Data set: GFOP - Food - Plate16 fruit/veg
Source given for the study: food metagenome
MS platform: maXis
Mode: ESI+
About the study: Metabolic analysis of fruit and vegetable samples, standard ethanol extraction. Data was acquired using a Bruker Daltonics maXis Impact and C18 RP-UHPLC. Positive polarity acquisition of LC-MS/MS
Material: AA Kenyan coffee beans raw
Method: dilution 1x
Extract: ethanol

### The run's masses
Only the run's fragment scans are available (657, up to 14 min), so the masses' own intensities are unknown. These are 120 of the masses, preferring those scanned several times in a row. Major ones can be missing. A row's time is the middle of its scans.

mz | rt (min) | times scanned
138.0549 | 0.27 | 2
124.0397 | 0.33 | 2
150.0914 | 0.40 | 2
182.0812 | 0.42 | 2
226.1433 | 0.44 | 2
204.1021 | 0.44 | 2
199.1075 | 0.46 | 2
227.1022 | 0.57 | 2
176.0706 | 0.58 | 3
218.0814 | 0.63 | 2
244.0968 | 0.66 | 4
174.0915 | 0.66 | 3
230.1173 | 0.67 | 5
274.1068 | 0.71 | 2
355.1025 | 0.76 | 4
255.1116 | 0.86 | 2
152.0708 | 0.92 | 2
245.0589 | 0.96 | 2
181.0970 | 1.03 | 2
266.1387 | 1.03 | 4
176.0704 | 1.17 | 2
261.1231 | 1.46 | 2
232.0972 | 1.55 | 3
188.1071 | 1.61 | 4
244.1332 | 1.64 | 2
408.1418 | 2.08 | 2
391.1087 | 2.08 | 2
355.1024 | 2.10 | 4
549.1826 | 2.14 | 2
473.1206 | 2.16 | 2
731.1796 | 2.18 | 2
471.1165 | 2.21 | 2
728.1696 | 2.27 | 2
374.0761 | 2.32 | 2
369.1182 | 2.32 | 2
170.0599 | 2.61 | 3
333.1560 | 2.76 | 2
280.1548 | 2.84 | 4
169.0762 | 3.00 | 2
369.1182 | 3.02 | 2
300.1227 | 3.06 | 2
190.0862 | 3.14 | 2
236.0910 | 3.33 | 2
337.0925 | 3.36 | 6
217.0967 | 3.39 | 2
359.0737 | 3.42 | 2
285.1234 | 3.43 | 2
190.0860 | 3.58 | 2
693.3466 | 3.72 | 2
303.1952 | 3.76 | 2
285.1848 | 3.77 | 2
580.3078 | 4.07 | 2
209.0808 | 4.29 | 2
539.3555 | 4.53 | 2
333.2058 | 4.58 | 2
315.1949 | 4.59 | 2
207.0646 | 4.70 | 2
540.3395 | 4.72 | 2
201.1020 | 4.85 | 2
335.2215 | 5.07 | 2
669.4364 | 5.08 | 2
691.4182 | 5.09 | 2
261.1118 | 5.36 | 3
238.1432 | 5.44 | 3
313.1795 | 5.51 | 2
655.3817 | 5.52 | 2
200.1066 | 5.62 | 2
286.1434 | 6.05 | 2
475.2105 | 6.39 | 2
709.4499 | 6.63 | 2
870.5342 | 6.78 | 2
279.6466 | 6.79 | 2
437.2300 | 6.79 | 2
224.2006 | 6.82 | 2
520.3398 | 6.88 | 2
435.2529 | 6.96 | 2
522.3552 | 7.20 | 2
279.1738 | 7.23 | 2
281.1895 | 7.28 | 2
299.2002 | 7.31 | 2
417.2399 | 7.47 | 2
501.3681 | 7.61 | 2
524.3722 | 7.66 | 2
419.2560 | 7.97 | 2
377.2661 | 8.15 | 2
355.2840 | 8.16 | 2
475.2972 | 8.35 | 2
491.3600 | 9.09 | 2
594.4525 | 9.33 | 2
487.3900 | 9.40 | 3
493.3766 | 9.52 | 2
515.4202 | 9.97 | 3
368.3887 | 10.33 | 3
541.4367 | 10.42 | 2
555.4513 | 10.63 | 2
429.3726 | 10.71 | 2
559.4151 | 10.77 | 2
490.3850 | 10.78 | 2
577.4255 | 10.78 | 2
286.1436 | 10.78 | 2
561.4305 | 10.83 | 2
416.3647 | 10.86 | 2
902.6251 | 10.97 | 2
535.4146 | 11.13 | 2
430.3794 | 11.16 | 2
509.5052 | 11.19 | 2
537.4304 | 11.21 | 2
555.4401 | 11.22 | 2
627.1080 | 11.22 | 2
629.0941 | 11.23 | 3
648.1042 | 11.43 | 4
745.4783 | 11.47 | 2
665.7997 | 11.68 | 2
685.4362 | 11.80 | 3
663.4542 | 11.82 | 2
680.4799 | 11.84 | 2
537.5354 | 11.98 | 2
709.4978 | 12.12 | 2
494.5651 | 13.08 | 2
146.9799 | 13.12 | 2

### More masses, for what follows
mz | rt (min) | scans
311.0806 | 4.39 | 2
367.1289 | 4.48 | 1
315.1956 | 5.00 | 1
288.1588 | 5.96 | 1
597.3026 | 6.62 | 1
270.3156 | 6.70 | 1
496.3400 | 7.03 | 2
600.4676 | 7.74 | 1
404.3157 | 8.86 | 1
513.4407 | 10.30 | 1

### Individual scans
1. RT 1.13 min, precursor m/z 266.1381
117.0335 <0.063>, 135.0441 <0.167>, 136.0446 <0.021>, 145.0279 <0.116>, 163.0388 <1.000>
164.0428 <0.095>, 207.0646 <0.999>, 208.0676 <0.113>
C14H20NO4, [M]+: Caffeoylcholine or an isomer (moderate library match). C[N+](C)(C)CCOC(=O)C=Cc1ccc(O)c(O)c1.
Fragment ions: m/z 117.0335 C8H5O+; m/z 135.0441 C8H7O2+; m/z 145.0279 C9H5O2+; m/z 163.0388 C9H7O3+; m/z 207.0646 C11H11O4+ (loss of C3H9N)

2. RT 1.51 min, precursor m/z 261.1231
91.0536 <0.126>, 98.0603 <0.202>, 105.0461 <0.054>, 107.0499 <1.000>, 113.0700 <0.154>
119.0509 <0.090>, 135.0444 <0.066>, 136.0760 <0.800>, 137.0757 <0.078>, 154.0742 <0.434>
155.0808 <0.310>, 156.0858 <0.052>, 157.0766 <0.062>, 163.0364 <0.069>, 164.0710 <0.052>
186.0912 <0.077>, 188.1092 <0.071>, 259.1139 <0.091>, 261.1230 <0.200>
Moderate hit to cyclo(tyrosyl-prolyl), O=C1C(Cc2ccc(O)cc2)N=C(O)C2CCCN12; C14H16N2O3 as [M+H]+. The formula is firmer than the structure. (Carboxylic acids and derivatives).
Fragment ions: m/z 91.0536 C7H7+; m/z 98.0603 C5H8NO+; m/z 107.0499 C7H7O+; m/z 136.0760 C8H10NO+; m/z 154.0742 C7H10N2O2+•; m/z 155.0808 C7H11N2O2+; m/z 261.1230 C14H17N2O3+ (precursor)

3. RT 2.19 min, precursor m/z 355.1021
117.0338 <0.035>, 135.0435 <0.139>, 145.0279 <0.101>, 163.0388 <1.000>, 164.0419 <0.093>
Neutral formula C16H18O9 ([M+H]+); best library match Chlorogenic Acid, SMILES O=C(C=Cc1ccc(O)c(O)c1)OC1CC(O)(C(=O)O)CC(O)C1O. Ambiguous: Cryptochlorogenic acid (O=C(C=Cc1ccc(O)c(O)c1)OC1C(O)CC(O)(C(=O)O)CC1O) fits too. Compound class: Organic oxygen compounds / Organooxygen compounds.
Fragment ions: m/z 117.0338 C8H5O+; m/z 135.0435 C8H7O2+; m/z 145.0279 C9H5O2+; m/z 163.0388 C9H7O3+

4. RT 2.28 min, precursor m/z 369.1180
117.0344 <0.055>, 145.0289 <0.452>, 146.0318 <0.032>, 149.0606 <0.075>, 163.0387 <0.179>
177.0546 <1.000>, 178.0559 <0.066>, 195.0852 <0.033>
Tentatively 3-O-Feruloylquinic acid, COc1cc(C=CC(=O)OC2CC(O)(C(=O)O)CC(O)C2O)ccc1O (C17H20O9, [M+H]+). Confidence 0.69. Class: Organooxygen compounds.
Chance of each structure for C17H20O9 [M+H]+: 3-O-Feruloylquinic acid, COc1cc(C=CC(=O)OC2CC(O)(C(=O)O)CC(O)C2O)ccc1O (69%); COc1ccc(C=CC(=O)OC2CC(O)(C(=O)O)CC(O)C2O)cc1O (8%); 4-Feruloylquinic acid, COc1cc(C=CC(=O)OC2C(O)CC(O)(C(=O)O)CC2O)ccc1O (4%); not listed (19%)
Fragment ions: m/z 117.0344 C8H5O+; m/z 145.0289 C9H5O2+; m/z 149.0606 C9H9O2+; m/z 163.0387 C9H7O3+; m/z 177.0546 C10H9O3+

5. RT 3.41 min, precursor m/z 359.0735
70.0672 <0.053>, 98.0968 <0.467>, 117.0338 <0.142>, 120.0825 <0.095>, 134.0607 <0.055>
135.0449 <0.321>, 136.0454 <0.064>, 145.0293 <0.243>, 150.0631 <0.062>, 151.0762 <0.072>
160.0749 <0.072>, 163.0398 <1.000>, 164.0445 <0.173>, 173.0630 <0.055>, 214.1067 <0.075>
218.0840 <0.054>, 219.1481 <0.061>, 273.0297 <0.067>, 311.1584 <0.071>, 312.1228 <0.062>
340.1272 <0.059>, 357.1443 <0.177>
[M+Na]+ of C16H16O8; a weak lead is Dattelic acid, O=C(C=Cc1ccc(O)c(O)c1)OC1CC(C(=O)O)=CC(O)C1O or something close to it. Confidence 0.55. Class: Cinnamic acids and derivatives.
Chance of each structure for C16H16O8 [M+Na]+: Dattelic acid, O=C(C=Cc1ccc(O)c(O)c1)OC1CC(C(=O)O)=CC(O)C1O (20%); 3-Caffeoylquinic acid lactone, O=C(C=Cc1ccc(O)c(O)c1)OC1CC2(O)CC(OC2=O)C1O (8%); O=C(C=Cc1ccc(O)c(O)c1)OC(=O)C1=CC(O)C(O)C(O)C1 (6%); O=C(C=Cc1ccc(O)c(O)c1)OC12CC(O)C(O)C(C1)OC2=O (6%); 4-o-caffeoylshikimic acid, O=C(C=Cc1ccc(O)c(O)c1)OC1C(O)C=C(C(=O)O)CC1O (6%); not listed (54%)
Fragment ions: m/z 117.0338 C8H5O+; m/z 135.0449 C8H7O2+; m/z 145.0293 C9H5O2+; m/z 151.0762 C9H11O2+; m/z 163.0398 C9H7O3+

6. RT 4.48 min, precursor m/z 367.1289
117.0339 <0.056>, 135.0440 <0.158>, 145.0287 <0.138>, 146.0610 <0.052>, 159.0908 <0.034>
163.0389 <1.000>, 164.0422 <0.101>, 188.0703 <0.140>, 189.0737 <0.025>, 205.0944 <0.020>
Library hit: N-Caffeoyltryptophan; C20H18N2O5; [M+H]+; O=C(C=Cc1ccc(O)c(O)c1)NC(Cc1c[nH]c2ccccc12)C(=O)O. Belongs to Carboxylic acids and derivatives.
Fragment ions: m/z 117.0339 C8H5O+; m/z 135.0440 C8H7O2+; m/z 145.0287 C9H5O2+; m/z 146.0610 C9H8NO+; m/z 159.0908 C10H11N2+ tryptophan immonium; m/z 163.0389 C9H7O3+ caffeoyl acylium; m/z 188.0703 C11H10NO2+

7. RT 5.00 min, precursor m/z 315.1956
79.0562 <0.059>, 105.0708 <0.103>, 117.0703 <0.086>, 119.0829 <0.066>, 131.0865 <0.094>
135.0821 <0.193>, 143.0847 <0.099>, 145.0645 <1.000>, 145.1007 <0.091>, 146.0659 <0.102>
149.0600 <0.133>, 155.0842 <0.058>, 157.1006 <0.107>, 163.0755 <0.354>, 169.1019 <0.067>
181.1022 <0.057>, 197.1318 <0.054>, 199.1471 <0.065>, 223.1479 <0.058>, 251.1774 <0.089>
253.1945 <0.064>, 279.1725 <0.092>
[M+H]+ of C20H26O3, probably Kahweol, CC12C=Cc3occc3C1CCC13CC(CCC12)C(O)(CO)C3. Confidence 0.76.
Chance of each structure for C20H26O3 [M+H]+: Kahweol, CC12C=Cc3occc3C1CCC13CC(CCC12)C(O)(CO)C3 (76%); not listed (24%)
Fragment ions: m/z 105.0708 C8H9+; m/z 117.0703 C9H9+; m/z 131.0865 C10H11+; m/z 143.0847 C11H11+; m/z 145.0645 C10H9O+; m/z 145.1007 C11H13+; m/z 149.0600 C9H9O2+; m/z 157.1006 C12H13+; m/z 163.0755 C10H11O2+; m/z 169.1019 C13H13+; m/z 181.1022 C14H13+; m/z 197.1318 C15H17+; m/z 223.1479 C17H19+ (loss of C3H8O3); m/z 253.1945 C19H25+ (loss of CH2O3)

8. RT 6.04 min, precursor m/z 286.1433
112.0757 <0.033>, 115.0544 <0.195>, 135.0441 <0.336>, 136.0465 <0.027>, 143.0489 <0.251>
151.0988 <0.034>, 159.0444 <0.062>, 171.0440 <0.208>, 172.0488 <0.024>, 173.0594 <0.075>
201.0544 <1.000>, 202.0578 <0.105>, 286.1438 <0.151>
C17H19NO3, seen as [M+H]+. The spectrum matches Piperine, O=C(C=CC=Cc1ccc2c(c1)OCO2)N1CCCCC1 (MSI level 2). (Alkaloids and derivatives).
Fragment ions: m/z 112.0757 C6H10NO+; m/z 115.0544 C9H7+; m/z 135.0441 C8H7O2+; m/z 143.0489 C10H7O+; m/z 159.0444 C10H7O2+; m/z 171.0440 C11H7O2+; m/z 173.0594 C11H9O2+; m/z 201.0544 C12H9O3+ (loss of C5H11N); m/z 286.1438 C17H20NO3+ (precursor)

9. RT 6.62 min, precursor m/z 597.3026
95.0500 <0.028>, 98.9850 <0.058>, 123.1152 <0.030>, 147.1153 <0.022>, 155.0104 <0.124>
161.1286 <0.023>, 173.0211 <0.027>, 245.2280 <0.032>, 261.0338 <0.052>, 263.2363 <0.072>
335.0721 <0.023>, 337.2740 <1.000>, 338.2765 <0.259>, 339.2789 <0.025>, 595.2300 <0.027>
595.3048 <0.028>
Tentatively the lipid LPI 18:2 (C27H49O12P, [M+H]+). Confidence 0.66.
Fragment ions: m/z 98.9850 H4O4P+; m/z 155.0104 C3H8O5P+; m/z 263.2363 C18H31O+; m/z 337.2740 C21H37O3+

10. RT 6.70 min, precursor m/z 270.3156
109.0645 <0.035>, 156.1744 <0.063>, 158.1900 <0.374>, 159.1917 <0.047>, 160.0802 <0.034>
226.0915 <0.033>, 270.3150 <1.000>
[M]+ of C18H40N, probably Dimethyldioctylammonium, CCCCCCCC[N+](C)(C)CCCCCCCC. Confidence 0.82. Class: Organonitrogen compounds.
Chance of each structure for C18H40N [M]+: Dimethyldioctylammonium, CCCCCCCC[N+](C)(C)CCCCCCCC (82%); not listed (18%)
Fragment ions: m/z 156.1744 C10H22N+; m/z 158.1900 C10H24N+; m/z 270.3150 C18H40N+ (precursor)

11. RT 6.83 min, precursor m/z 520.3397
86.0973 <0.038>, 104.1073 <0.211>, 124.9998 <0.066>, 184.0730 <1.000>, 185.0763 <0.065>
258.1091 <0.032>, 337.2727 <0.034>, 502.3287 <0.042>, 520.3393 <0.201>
lysophosphatidylcholine; LPC 18:2; C26H50NO7P; [M+H]+.
Fragment ions: m/z 104.1073 C5H14NO+; m/z 124.9998 C2H6O4P+; m/z 184.0730 C5H15NO4P+; m/z 502.3287 C26H49NO6P+ (loss of H2O); m/z 520.3393 C26H51NO7P+ (precursor)

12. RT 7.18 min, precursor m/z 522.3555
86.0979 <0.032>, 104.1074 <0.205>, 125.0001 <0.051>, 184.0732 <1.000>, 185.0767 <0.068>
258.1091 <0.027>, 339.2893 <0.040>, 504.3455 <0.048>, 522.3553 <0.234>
LPC 18:1, C26H52NO7P, [M+H]+; lysophosphatidylcholine by its class-specific fragments.
Fragment ions: m/z 104.1074 C5H14NO+; m/z 125.0001 C2H6O4P+; m/z 184.0732 C5H15NO4P+; m/z 339.2893 C21H39O3+; m/z 504.3455 C26H51NO6P+ (loss of H2O); m/z 522.3553 C26H53NO7P+ (precursor)

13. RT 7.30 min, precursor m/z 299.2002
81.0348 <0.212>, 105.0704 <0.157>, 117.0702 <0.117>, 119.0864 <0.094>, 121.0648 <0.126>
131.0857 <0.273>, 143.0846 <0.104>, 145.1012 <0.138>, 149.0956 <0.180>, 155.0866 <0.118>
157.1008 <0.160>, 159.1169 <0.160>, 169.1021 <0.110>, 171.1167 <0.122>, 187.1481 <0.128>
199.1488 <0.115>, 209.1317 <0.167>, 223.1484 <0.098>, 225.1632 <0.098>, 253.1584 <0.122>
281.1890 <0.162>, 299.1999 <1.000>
Cafestol, CC12CCc3occc3C1CCC13CC(CCC12)C(O)(CO)C3; C20H28O3, [M+H-H2O]+. No standard was run. Confidence 0.98.
Chance of each structure for C20H28O3 [M+H-H2O]+: Cafestol, CC12CCc3occc3C1CCC13CC(CCC12)C(O)(CO)C3 (98%); not listed (2%)
Fragment ions: m/z 105.0704 C8H9+; m/z 117.0702 C9H9+; m/z 119.0864 C9H11+; m/z 121.0648 C8H9O+; m/z 131.0857 C10H11+; m/z 143.0846 C11H11+; m/z 145.1012 C11H13+; m/z 149.0956 C10H13O+; m/z 155.0866 C12H11+; m/z 157.1008 C12H13+; m/z 159.1169 C12H15+; m/z 169.1021 C13H13+; m/z 171.1167 C13H15+; m/z 187.1481 C14H19+; m/z 199.1488 C15H19+; m/z 209.1317 C16H17+ (loss of C4H10O2); m/z 223.1484 C17H19+ (loss of C3H8O2); m/z 225.1632 C17H21+ (loss of C3H6O2); m/z 253.1584 C18H21O+ (loss of C2H6O); m/z 281.1890 C20H25O+ (loss of H2O); m/z 299.1999 C20H27O2+ (precursor)

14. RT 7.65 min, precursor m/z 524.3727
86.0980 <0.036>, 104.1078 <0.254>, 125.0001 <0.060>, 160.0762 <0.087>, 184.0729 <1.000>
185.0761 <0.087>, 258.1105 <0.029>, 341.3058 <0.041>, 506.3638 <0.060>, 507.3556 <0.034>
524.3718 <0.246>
Lipid: LPC 18:0 (C26H54NO7P, [M+H]+). The spectrum gives chain length, not branching or attachment site.
Fragment ions: m/z 104.1078 C5H14NO+; m/z 125.0001 C2H6O4P+; m/z 160.0762 C10H10NO+; m/z 184.0729 C5H15NO4P+; m/z 341.3058 C21H41O3+; m/z 524.3718 C26H55NO7P+ (precursor)

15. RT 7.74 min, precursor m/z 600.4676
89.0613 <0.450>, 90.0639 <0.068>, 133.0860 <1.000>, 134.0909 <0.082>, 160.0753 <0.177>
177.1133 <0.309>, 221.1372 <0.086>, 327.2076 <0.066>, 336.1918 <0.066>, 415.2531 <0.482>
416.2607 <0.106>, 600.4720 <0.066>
[M+NH4]+ of C30H62O10; a weak lead is Polidocanol, CCCCCCCCCCCCOCCOCCOCCOCCOCCOCCOCCOCCOCCO or something close to it. Confidence 0.62. Class: Organooxygen compounds. A better scan would help confirm this.
Fragment ions: m/z 133.0860 C6H13O3+; m/z 160.0753 C10H10NO+; m/z 415.2531 C18H39O10+; m/z 600.4720 C30H66NO10+ (precursor)

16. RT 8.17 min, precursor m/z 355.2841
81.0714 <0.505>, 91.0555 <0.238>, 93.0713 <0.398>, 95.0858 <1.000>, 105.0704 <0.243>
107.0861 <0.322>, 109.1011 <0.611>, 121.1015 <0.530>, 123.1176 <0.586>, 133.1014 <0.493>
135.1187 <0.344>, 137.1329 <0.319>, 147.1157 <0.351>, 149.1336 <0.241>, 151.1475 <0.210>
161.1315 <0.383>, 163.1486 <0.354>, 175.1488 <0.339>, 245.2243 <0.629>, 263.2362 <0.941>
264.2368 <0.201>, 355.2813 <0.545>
Lipid MG 18:2 (C21H38O4, [M+H]+), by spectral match. (monoacylglycerol).
Fragment ions: m/z 95.0858 C7H11+; m/z 105.0704 C8H9+; m/z 107.0861 C8H11+; m/z 109.1011 C8H13+; m/z 121.1015 C9H13+; m/z 123.1176 C9H15+; m/z 133.1014 C10H13+; m/z 137.1329 C10H17+; m/z 149.1336 C11H17+; m/z 151.1475 C11H19+; m/z 163.1486 C12H19+; m/z 175.1488 C13H19+; m/z 263.2362 C18H31O+ (loss of C3H8O3); m/z 355.2813 C21H39O4+ (precursor)

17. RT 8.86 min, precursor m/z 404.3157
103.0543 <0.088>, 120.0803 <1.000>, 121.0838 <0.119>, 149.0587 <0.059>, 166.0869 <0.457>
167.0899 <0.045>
Level 2: Phe-C16:0 | C25H41NO3 | [M+H]+ | CCCCCCCCCCCCCCCC(=O)NC(Cc1ccccc1)C(=O)O Could also be FA 16:0 amide of phenylalanine.
Fragment ions: m/z 103.0543 C8H7+; m/z 120.0803 C8H10N+; m/z 166.0869 C9H12NO2+

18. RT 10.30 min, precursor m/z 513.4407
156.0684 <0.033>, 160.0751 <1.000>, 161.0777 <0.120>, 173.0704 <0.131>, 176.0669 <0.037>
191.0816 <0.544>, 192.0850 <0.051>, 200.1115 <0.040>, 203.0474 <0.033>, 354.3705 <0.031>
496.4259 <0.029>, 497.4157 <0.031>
[M+H]+ of C33H56N2O2; a weak lead is N-[2-(5-hydroxy-1H-indol-3-yl)ethyl]tricosanamide, CCCCCCCCCCCCCCCCCCCCCCC(=O)NCCc1c[nH]c2ccc(O)cc12 or something close to it. Confidence 0.68. Class: Indoles and derivatives.
Fragment ions: m/z 160.0751 C10H10NO+; m/z 173.0704 C10H9N2O+; m/z 191.0816 C10H11N2O2+

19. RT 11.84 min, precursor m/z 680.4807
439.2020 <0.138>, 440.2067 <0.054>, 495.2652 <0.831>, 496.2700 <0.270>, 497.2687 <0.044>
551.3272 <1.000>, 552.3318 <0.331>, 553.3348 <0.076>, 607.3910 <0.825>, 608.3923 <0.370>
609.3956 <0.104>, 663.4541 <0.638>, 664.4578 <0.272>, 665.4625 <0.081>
[M+NH4]+ of C42H63O4P, probably Tris(2,4-di-tert-butylphenyl)phosphate, CC(C)(C)c1ccc(OP(=O)(Oc2ccc(C(C)(C)C)cc2C(C)(C)C)Oc2ccc(C(C)(C)C)cc2C(C)(C)C)c(C(C)(C)C)c1. Confidence 0.80. Class: Organic phosphoric acids and derivatives.
Chance of each structure for C42H63O4P [M+NH4]+: Tris(2,4-di-tert-butylphenyl)phosphate, CC(C)(C)c1ccc(OP(=O)(Oc2ccc(C(C)(C)C)cc2C(C)(C)C)Oc2ccc(C(C)(C)C)cc2C(C)(C)C)c(C(C)(C)C)c1 (80%); not listed (20%)
Fragment ions: m/z 439.2020 C26H32O4P+; m/z 495.2652 C30H40O4P+; m/z 551.3272 C34H48O4P+; m/z 607.3910 C38H56O4P+ (loss of C4H11N); m/z 663.4541 C42H64O4P+ (loss of NH3)

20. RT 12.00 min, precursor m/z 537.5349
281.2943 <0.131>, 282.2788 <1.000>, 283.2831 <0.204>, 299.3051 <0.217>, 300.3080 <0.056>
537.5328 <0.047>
[M+H]+ of C34H68N2O2; a weak lead is N-[2-(hexadecanoylamino)ethyl]hexadecanamide, CCCCCCCCCCCCCCCC(=O)NCCNC(=O)CCCCCCCCCCCCCCC or something close to it. Confidence 0.68. Class: Fatty Acyls.
Fragment ions: m/z 281.2943 C18H37N2+; m/z 282.2788 C18H36NO+; m/z 299.3051 C18H39N2O+; m/z 537.5328 C34H69N2O2+ (precursor)

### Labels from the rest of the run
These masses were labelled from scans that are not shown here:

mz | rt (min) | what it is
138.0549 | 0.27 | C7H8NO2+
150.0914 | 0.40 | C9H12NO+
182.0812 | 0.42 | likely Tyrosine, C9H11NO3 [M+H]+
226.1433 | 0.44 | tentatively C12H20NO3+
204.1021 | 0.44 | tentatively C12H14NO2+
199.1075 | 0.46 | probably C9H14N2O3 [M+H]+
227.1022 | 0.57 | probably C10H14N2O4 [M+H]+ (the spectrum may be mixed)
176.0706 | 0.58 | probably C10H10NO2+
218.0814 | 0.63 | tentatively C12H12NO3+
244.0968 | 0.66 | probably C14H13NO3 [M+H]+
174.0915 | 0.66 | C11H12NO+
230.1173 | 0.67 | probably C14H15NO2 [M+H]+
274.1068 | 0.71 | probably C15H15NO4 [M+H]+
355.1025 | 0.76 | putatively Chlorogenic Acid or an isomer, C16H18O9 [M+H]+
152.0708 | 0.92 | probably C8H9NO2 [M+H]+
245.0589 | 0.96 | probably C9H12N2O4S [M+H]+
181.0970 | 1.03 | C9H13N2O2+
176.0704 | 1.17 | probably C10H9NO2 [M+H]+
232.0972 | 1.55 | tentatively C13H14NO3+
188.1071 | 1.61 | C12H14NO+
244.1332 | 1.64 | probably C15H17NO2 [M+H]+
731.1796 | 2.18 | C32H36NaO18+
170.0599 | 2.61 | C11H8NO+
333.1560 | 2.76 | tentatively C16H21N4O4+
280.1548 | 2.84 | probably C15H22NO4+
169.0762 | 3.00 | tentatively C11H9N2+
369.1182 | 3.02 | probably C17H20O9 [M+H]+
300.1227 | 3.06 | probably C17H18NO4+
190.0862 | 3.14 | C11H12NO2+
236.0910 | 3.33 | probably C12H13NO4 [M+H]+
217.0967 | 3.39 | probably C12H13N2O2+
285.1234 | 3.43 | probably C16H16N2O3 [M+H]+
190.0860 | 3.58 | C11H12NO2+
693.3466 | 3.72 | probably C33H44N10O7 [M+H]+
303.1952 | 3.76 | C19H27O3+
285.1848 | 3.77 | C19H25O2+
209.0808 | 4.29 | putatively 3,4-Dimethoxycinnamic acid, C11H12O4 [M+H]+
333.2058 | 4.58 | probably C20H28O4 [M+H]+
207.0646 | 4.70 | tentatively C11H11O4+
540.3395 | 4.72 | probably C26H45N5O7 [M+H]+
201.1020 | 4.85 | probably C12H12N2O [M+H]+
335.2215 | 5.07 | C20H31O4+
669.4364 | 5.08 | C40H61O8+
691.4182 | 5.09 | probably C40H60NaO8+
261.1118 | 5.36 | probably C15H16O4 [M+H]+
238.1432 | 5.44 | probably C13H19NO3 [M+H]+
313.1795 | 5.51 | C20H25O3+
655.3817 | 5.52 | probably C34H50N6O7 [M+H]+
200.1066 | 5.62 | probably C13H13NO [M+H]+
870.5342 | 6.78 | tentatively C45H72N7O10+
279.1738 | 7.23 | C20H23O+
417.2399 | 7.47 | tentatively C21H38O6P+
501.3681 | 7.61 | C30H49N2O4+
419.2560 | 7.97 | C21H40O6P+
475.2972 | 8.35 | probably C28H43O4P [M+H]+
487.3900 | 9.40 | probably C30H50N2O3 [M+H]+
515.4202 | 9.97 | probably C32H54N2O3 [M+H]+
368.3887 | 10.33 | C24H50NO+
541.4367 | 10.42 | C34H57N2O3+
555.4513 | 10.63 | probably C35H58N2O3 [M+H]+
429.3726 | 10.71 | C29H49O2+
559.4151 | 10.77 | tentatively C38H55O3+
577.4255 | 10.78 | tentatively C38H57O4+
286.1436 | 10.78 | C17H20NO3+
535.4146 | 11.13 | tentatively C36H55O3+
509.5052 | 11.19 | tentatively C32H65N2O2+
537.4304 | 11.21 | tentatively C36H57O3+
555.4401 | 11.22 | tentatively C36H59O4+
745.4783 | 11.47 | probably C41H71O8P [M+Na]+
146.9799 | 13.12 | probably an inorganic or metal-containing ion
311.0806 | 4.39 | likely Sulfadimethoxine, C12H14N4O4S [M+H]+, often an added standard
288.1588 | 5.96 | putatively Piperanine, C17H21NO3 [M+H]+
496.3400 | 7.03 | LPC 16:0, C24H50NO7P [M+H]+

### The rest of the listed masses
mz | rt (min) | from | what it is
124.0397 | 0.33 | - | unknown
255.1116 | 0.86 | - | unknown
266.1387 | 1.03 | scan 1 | tentatively Caffeoylcholine or an isomer, C14H20NO4 [M]+
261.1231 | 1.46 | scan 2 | tentatively cyclo(tyrosyl-prolyl) or an isomer, C14H16N2O3 [M+H]+
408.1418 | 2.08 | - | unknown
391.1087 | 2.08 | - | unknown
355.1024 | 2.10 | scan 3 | putatively Chlorogenic Acid or an isomer, C16H18O9 [M+H]+
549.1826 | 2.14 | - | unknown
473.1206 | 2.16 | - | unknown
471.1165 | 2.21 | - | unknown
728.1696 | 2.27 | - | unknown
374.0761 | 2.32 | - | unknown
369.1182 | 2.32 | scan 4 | tentatively 3-O-Feruloylquinic acid, C17H20O9 [M+H]+
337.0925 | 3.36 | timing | probably [M+H]+ of the molecule that gives 359.0737 (tentatively Dattelic acid or an isomer)
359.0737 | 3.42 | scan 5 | tentatively Dattelic acid or an isomer, C16H16O8 [M+Na]+
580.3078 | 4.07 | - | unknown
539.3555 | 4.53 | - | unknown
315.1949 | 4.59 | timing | probably [M+H-H2O]+ of the molecule that gives 333.2058 (C20H28O4)
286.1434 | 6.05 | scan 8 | putatively Piperine, C17H19NO3 [M+H]+
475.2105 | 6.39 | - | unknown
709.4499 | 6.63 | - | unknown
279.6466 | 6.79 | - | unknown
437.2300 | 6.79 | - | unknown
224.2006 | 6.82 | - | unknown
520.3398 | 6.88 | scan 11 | LPC 18:2, C26H50NO7P [M+H]+
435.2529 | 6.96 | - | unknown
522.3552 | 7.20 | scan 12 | LPC 18:1, C26H52NO7P [M+H]+
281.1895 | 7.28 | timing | probably [M+H-2H2O]+ of the molecule that gives 299.2002 (Cafestol)
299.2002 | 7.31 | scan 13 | Cafestol, C20H28O3 [M+H-H2O]+
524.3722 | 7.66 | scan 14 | LPC 18:0, C26H54NO7P [M+H]+
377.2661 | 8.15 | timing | probably [M+Na]+ of the molecule that gives 355.2840 (putatively MG 18:2)
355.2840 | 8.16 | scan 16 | putatively MG 18:2, C21H38O4 [M+H]+
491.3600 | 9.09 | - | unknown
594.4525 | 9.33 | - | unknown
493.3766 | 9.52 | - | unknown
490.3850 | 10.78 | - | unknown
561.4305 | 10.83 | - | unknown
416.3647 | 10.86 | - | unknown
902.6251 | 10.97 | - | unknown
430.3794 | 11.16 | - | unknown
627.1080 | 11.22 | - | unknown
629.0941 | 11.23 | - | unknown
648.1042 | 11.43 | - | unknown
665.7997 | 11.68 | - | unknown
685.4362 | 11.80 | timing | probably [M+Na]+ of the molecule that gives 680.4799 (likely Tris(2,4-di-tert-butylphenyl)phosphate), usually a lab contaminant
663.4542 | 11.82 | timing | probably [M+H]+ of the molecule that gives 680.4799 (likely Tris(2,4-di-tert-butylphenyl)phosphate), usually a lab contaminant
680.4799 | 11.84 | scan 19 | likely Tris(2,4-di-tert-butylphenyl)phosphate, C42H63O4P [M+NH4]+, usually a lab contaminant
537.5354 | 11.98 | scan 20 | tentatively N-[2-(hexadecanoylamino)ethyl]hexadecanamide or an isomer, C34H68N2O2 [M+H]+, usually a lab contaminant
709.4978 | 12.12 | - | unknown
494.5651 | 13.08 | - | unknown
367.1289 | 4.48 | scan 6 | putatively N-Caffeoyltryptophan, C20H18N2O5 [M+H]+
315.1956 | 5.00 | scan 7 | likely Kahweol, C20H26O3 [M+H]+
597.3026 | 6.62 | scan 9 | tentatively LPI 18:2, C27H49O12P [M+H]+
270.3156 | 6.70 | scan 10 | likely Dimethyldioctylammonium, C18H40N [M]+, usually a lab contaminant
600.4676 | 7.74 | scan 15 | tentatively Polidocanol or an isomer, C30H62O10 [M+NH4]+, usually a lab contaminant
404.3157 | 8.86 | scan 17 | putatively Phe-C16:0 or an isomer, C25H41NO3 [M+H]+
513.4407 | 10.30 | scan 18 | tentatively N-[2-(5-hydroxy-1H-indol-3-yl)ethyl]tricosanamide or an isomer, C33H56N2O2 [M+H]+

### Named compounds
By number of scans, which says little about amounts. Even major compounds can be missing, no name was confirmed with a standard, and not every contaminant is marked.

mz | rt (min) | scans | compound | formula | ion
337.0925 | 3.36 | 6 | tentatively Dattelic acid or an isomer | C16H16O8 | probably [M+H]+
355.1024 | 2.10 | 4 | putatively Chlorogenic Acid or an isomer | C16H18O9 | [M+H]+
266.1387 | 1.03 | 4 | tentatively Caffeoylcholine or an isomer | C14H20NO4 | [M]+
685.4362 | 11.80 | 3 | likely Tris(2,4-di-tert-butylphenyl)phosphate, usually a lab contaminant | C42H63O4P | probably [M+Na]+
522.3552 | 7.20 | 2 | LPC 18:1 | C26H52NO7P | [M+H]+
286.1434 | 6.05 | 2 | putatively Piperine | C17H19NO3 | [M+H]+
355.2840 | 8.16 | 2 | putatively MG 18:2 | C21H38O4 | [M+H]+
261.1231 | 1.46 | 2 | tentatively cyclo(tyrosyl-prolyl) or an isomer | C14H16N2O3 | [M+H]+
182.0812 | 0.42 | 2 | likely Tyrosine | C9H11NO3 | [M+H]+
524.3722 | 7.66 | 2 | LPC 18:0 | C26H54NO7P | [M+H]+
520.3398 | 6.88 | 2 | LPC 18:2 | C26H50NO7P | [M+H]+
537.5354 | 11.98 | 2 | tentatively N-[2-(hexadecanoylamino)ethyl]hexadecanamide or an isomer, usually a lab contaminant | C34H68N2O2 | [M+H]+
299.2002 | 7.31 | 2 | Cafestol | C20H28O3 | [M+H-H2O]+
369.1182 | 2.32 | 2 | tentatively 3-O-Feruloylquinic acid | C17H20O9 | [M+H]+
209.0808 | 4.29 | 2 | putatively 3,4-Dimethoxycinnamic acid | C11H12O4 | [M+H]+
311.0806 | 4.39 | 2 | likely Sulfadimethoxine, often an added standard | C12H14N4O4S | [M+H]+
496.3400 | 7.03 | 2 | LPC 16:0 | C24H50NO7P | [M+H]+
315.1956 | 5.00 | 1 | likely Kahweol | C20H26O3 | [M+H]+
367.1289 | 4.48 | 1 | putatively N-Caffeoyltryptophan | C20H18N2O5 | [M+H]+
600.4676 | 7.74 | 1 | tentatively Polidocanol or an isomer, usually a lab contaminant | C30H62O10 | [M+NH4]+
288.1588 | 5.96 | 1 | putatively Piperanine | C17H21NO3 | [M+H]+
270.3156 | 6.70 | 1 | likely Dimethyldioctylammonium, usually a lab contaminant | C18H40N | [M]+
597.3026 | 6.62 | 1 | tentatively LPI 18:2 | C27H49O12P | [M+H]+
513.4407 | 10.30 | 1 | tentatively N-[2-(5-hydroxy-1H-indol-3-yl)ethyl]tricosanamide or an isomer | C33H56N2O2 | [M+H]+
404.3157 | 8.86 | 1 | putatively Phe-C16:0 or an isomer | C25H41NO3 | [M+H]+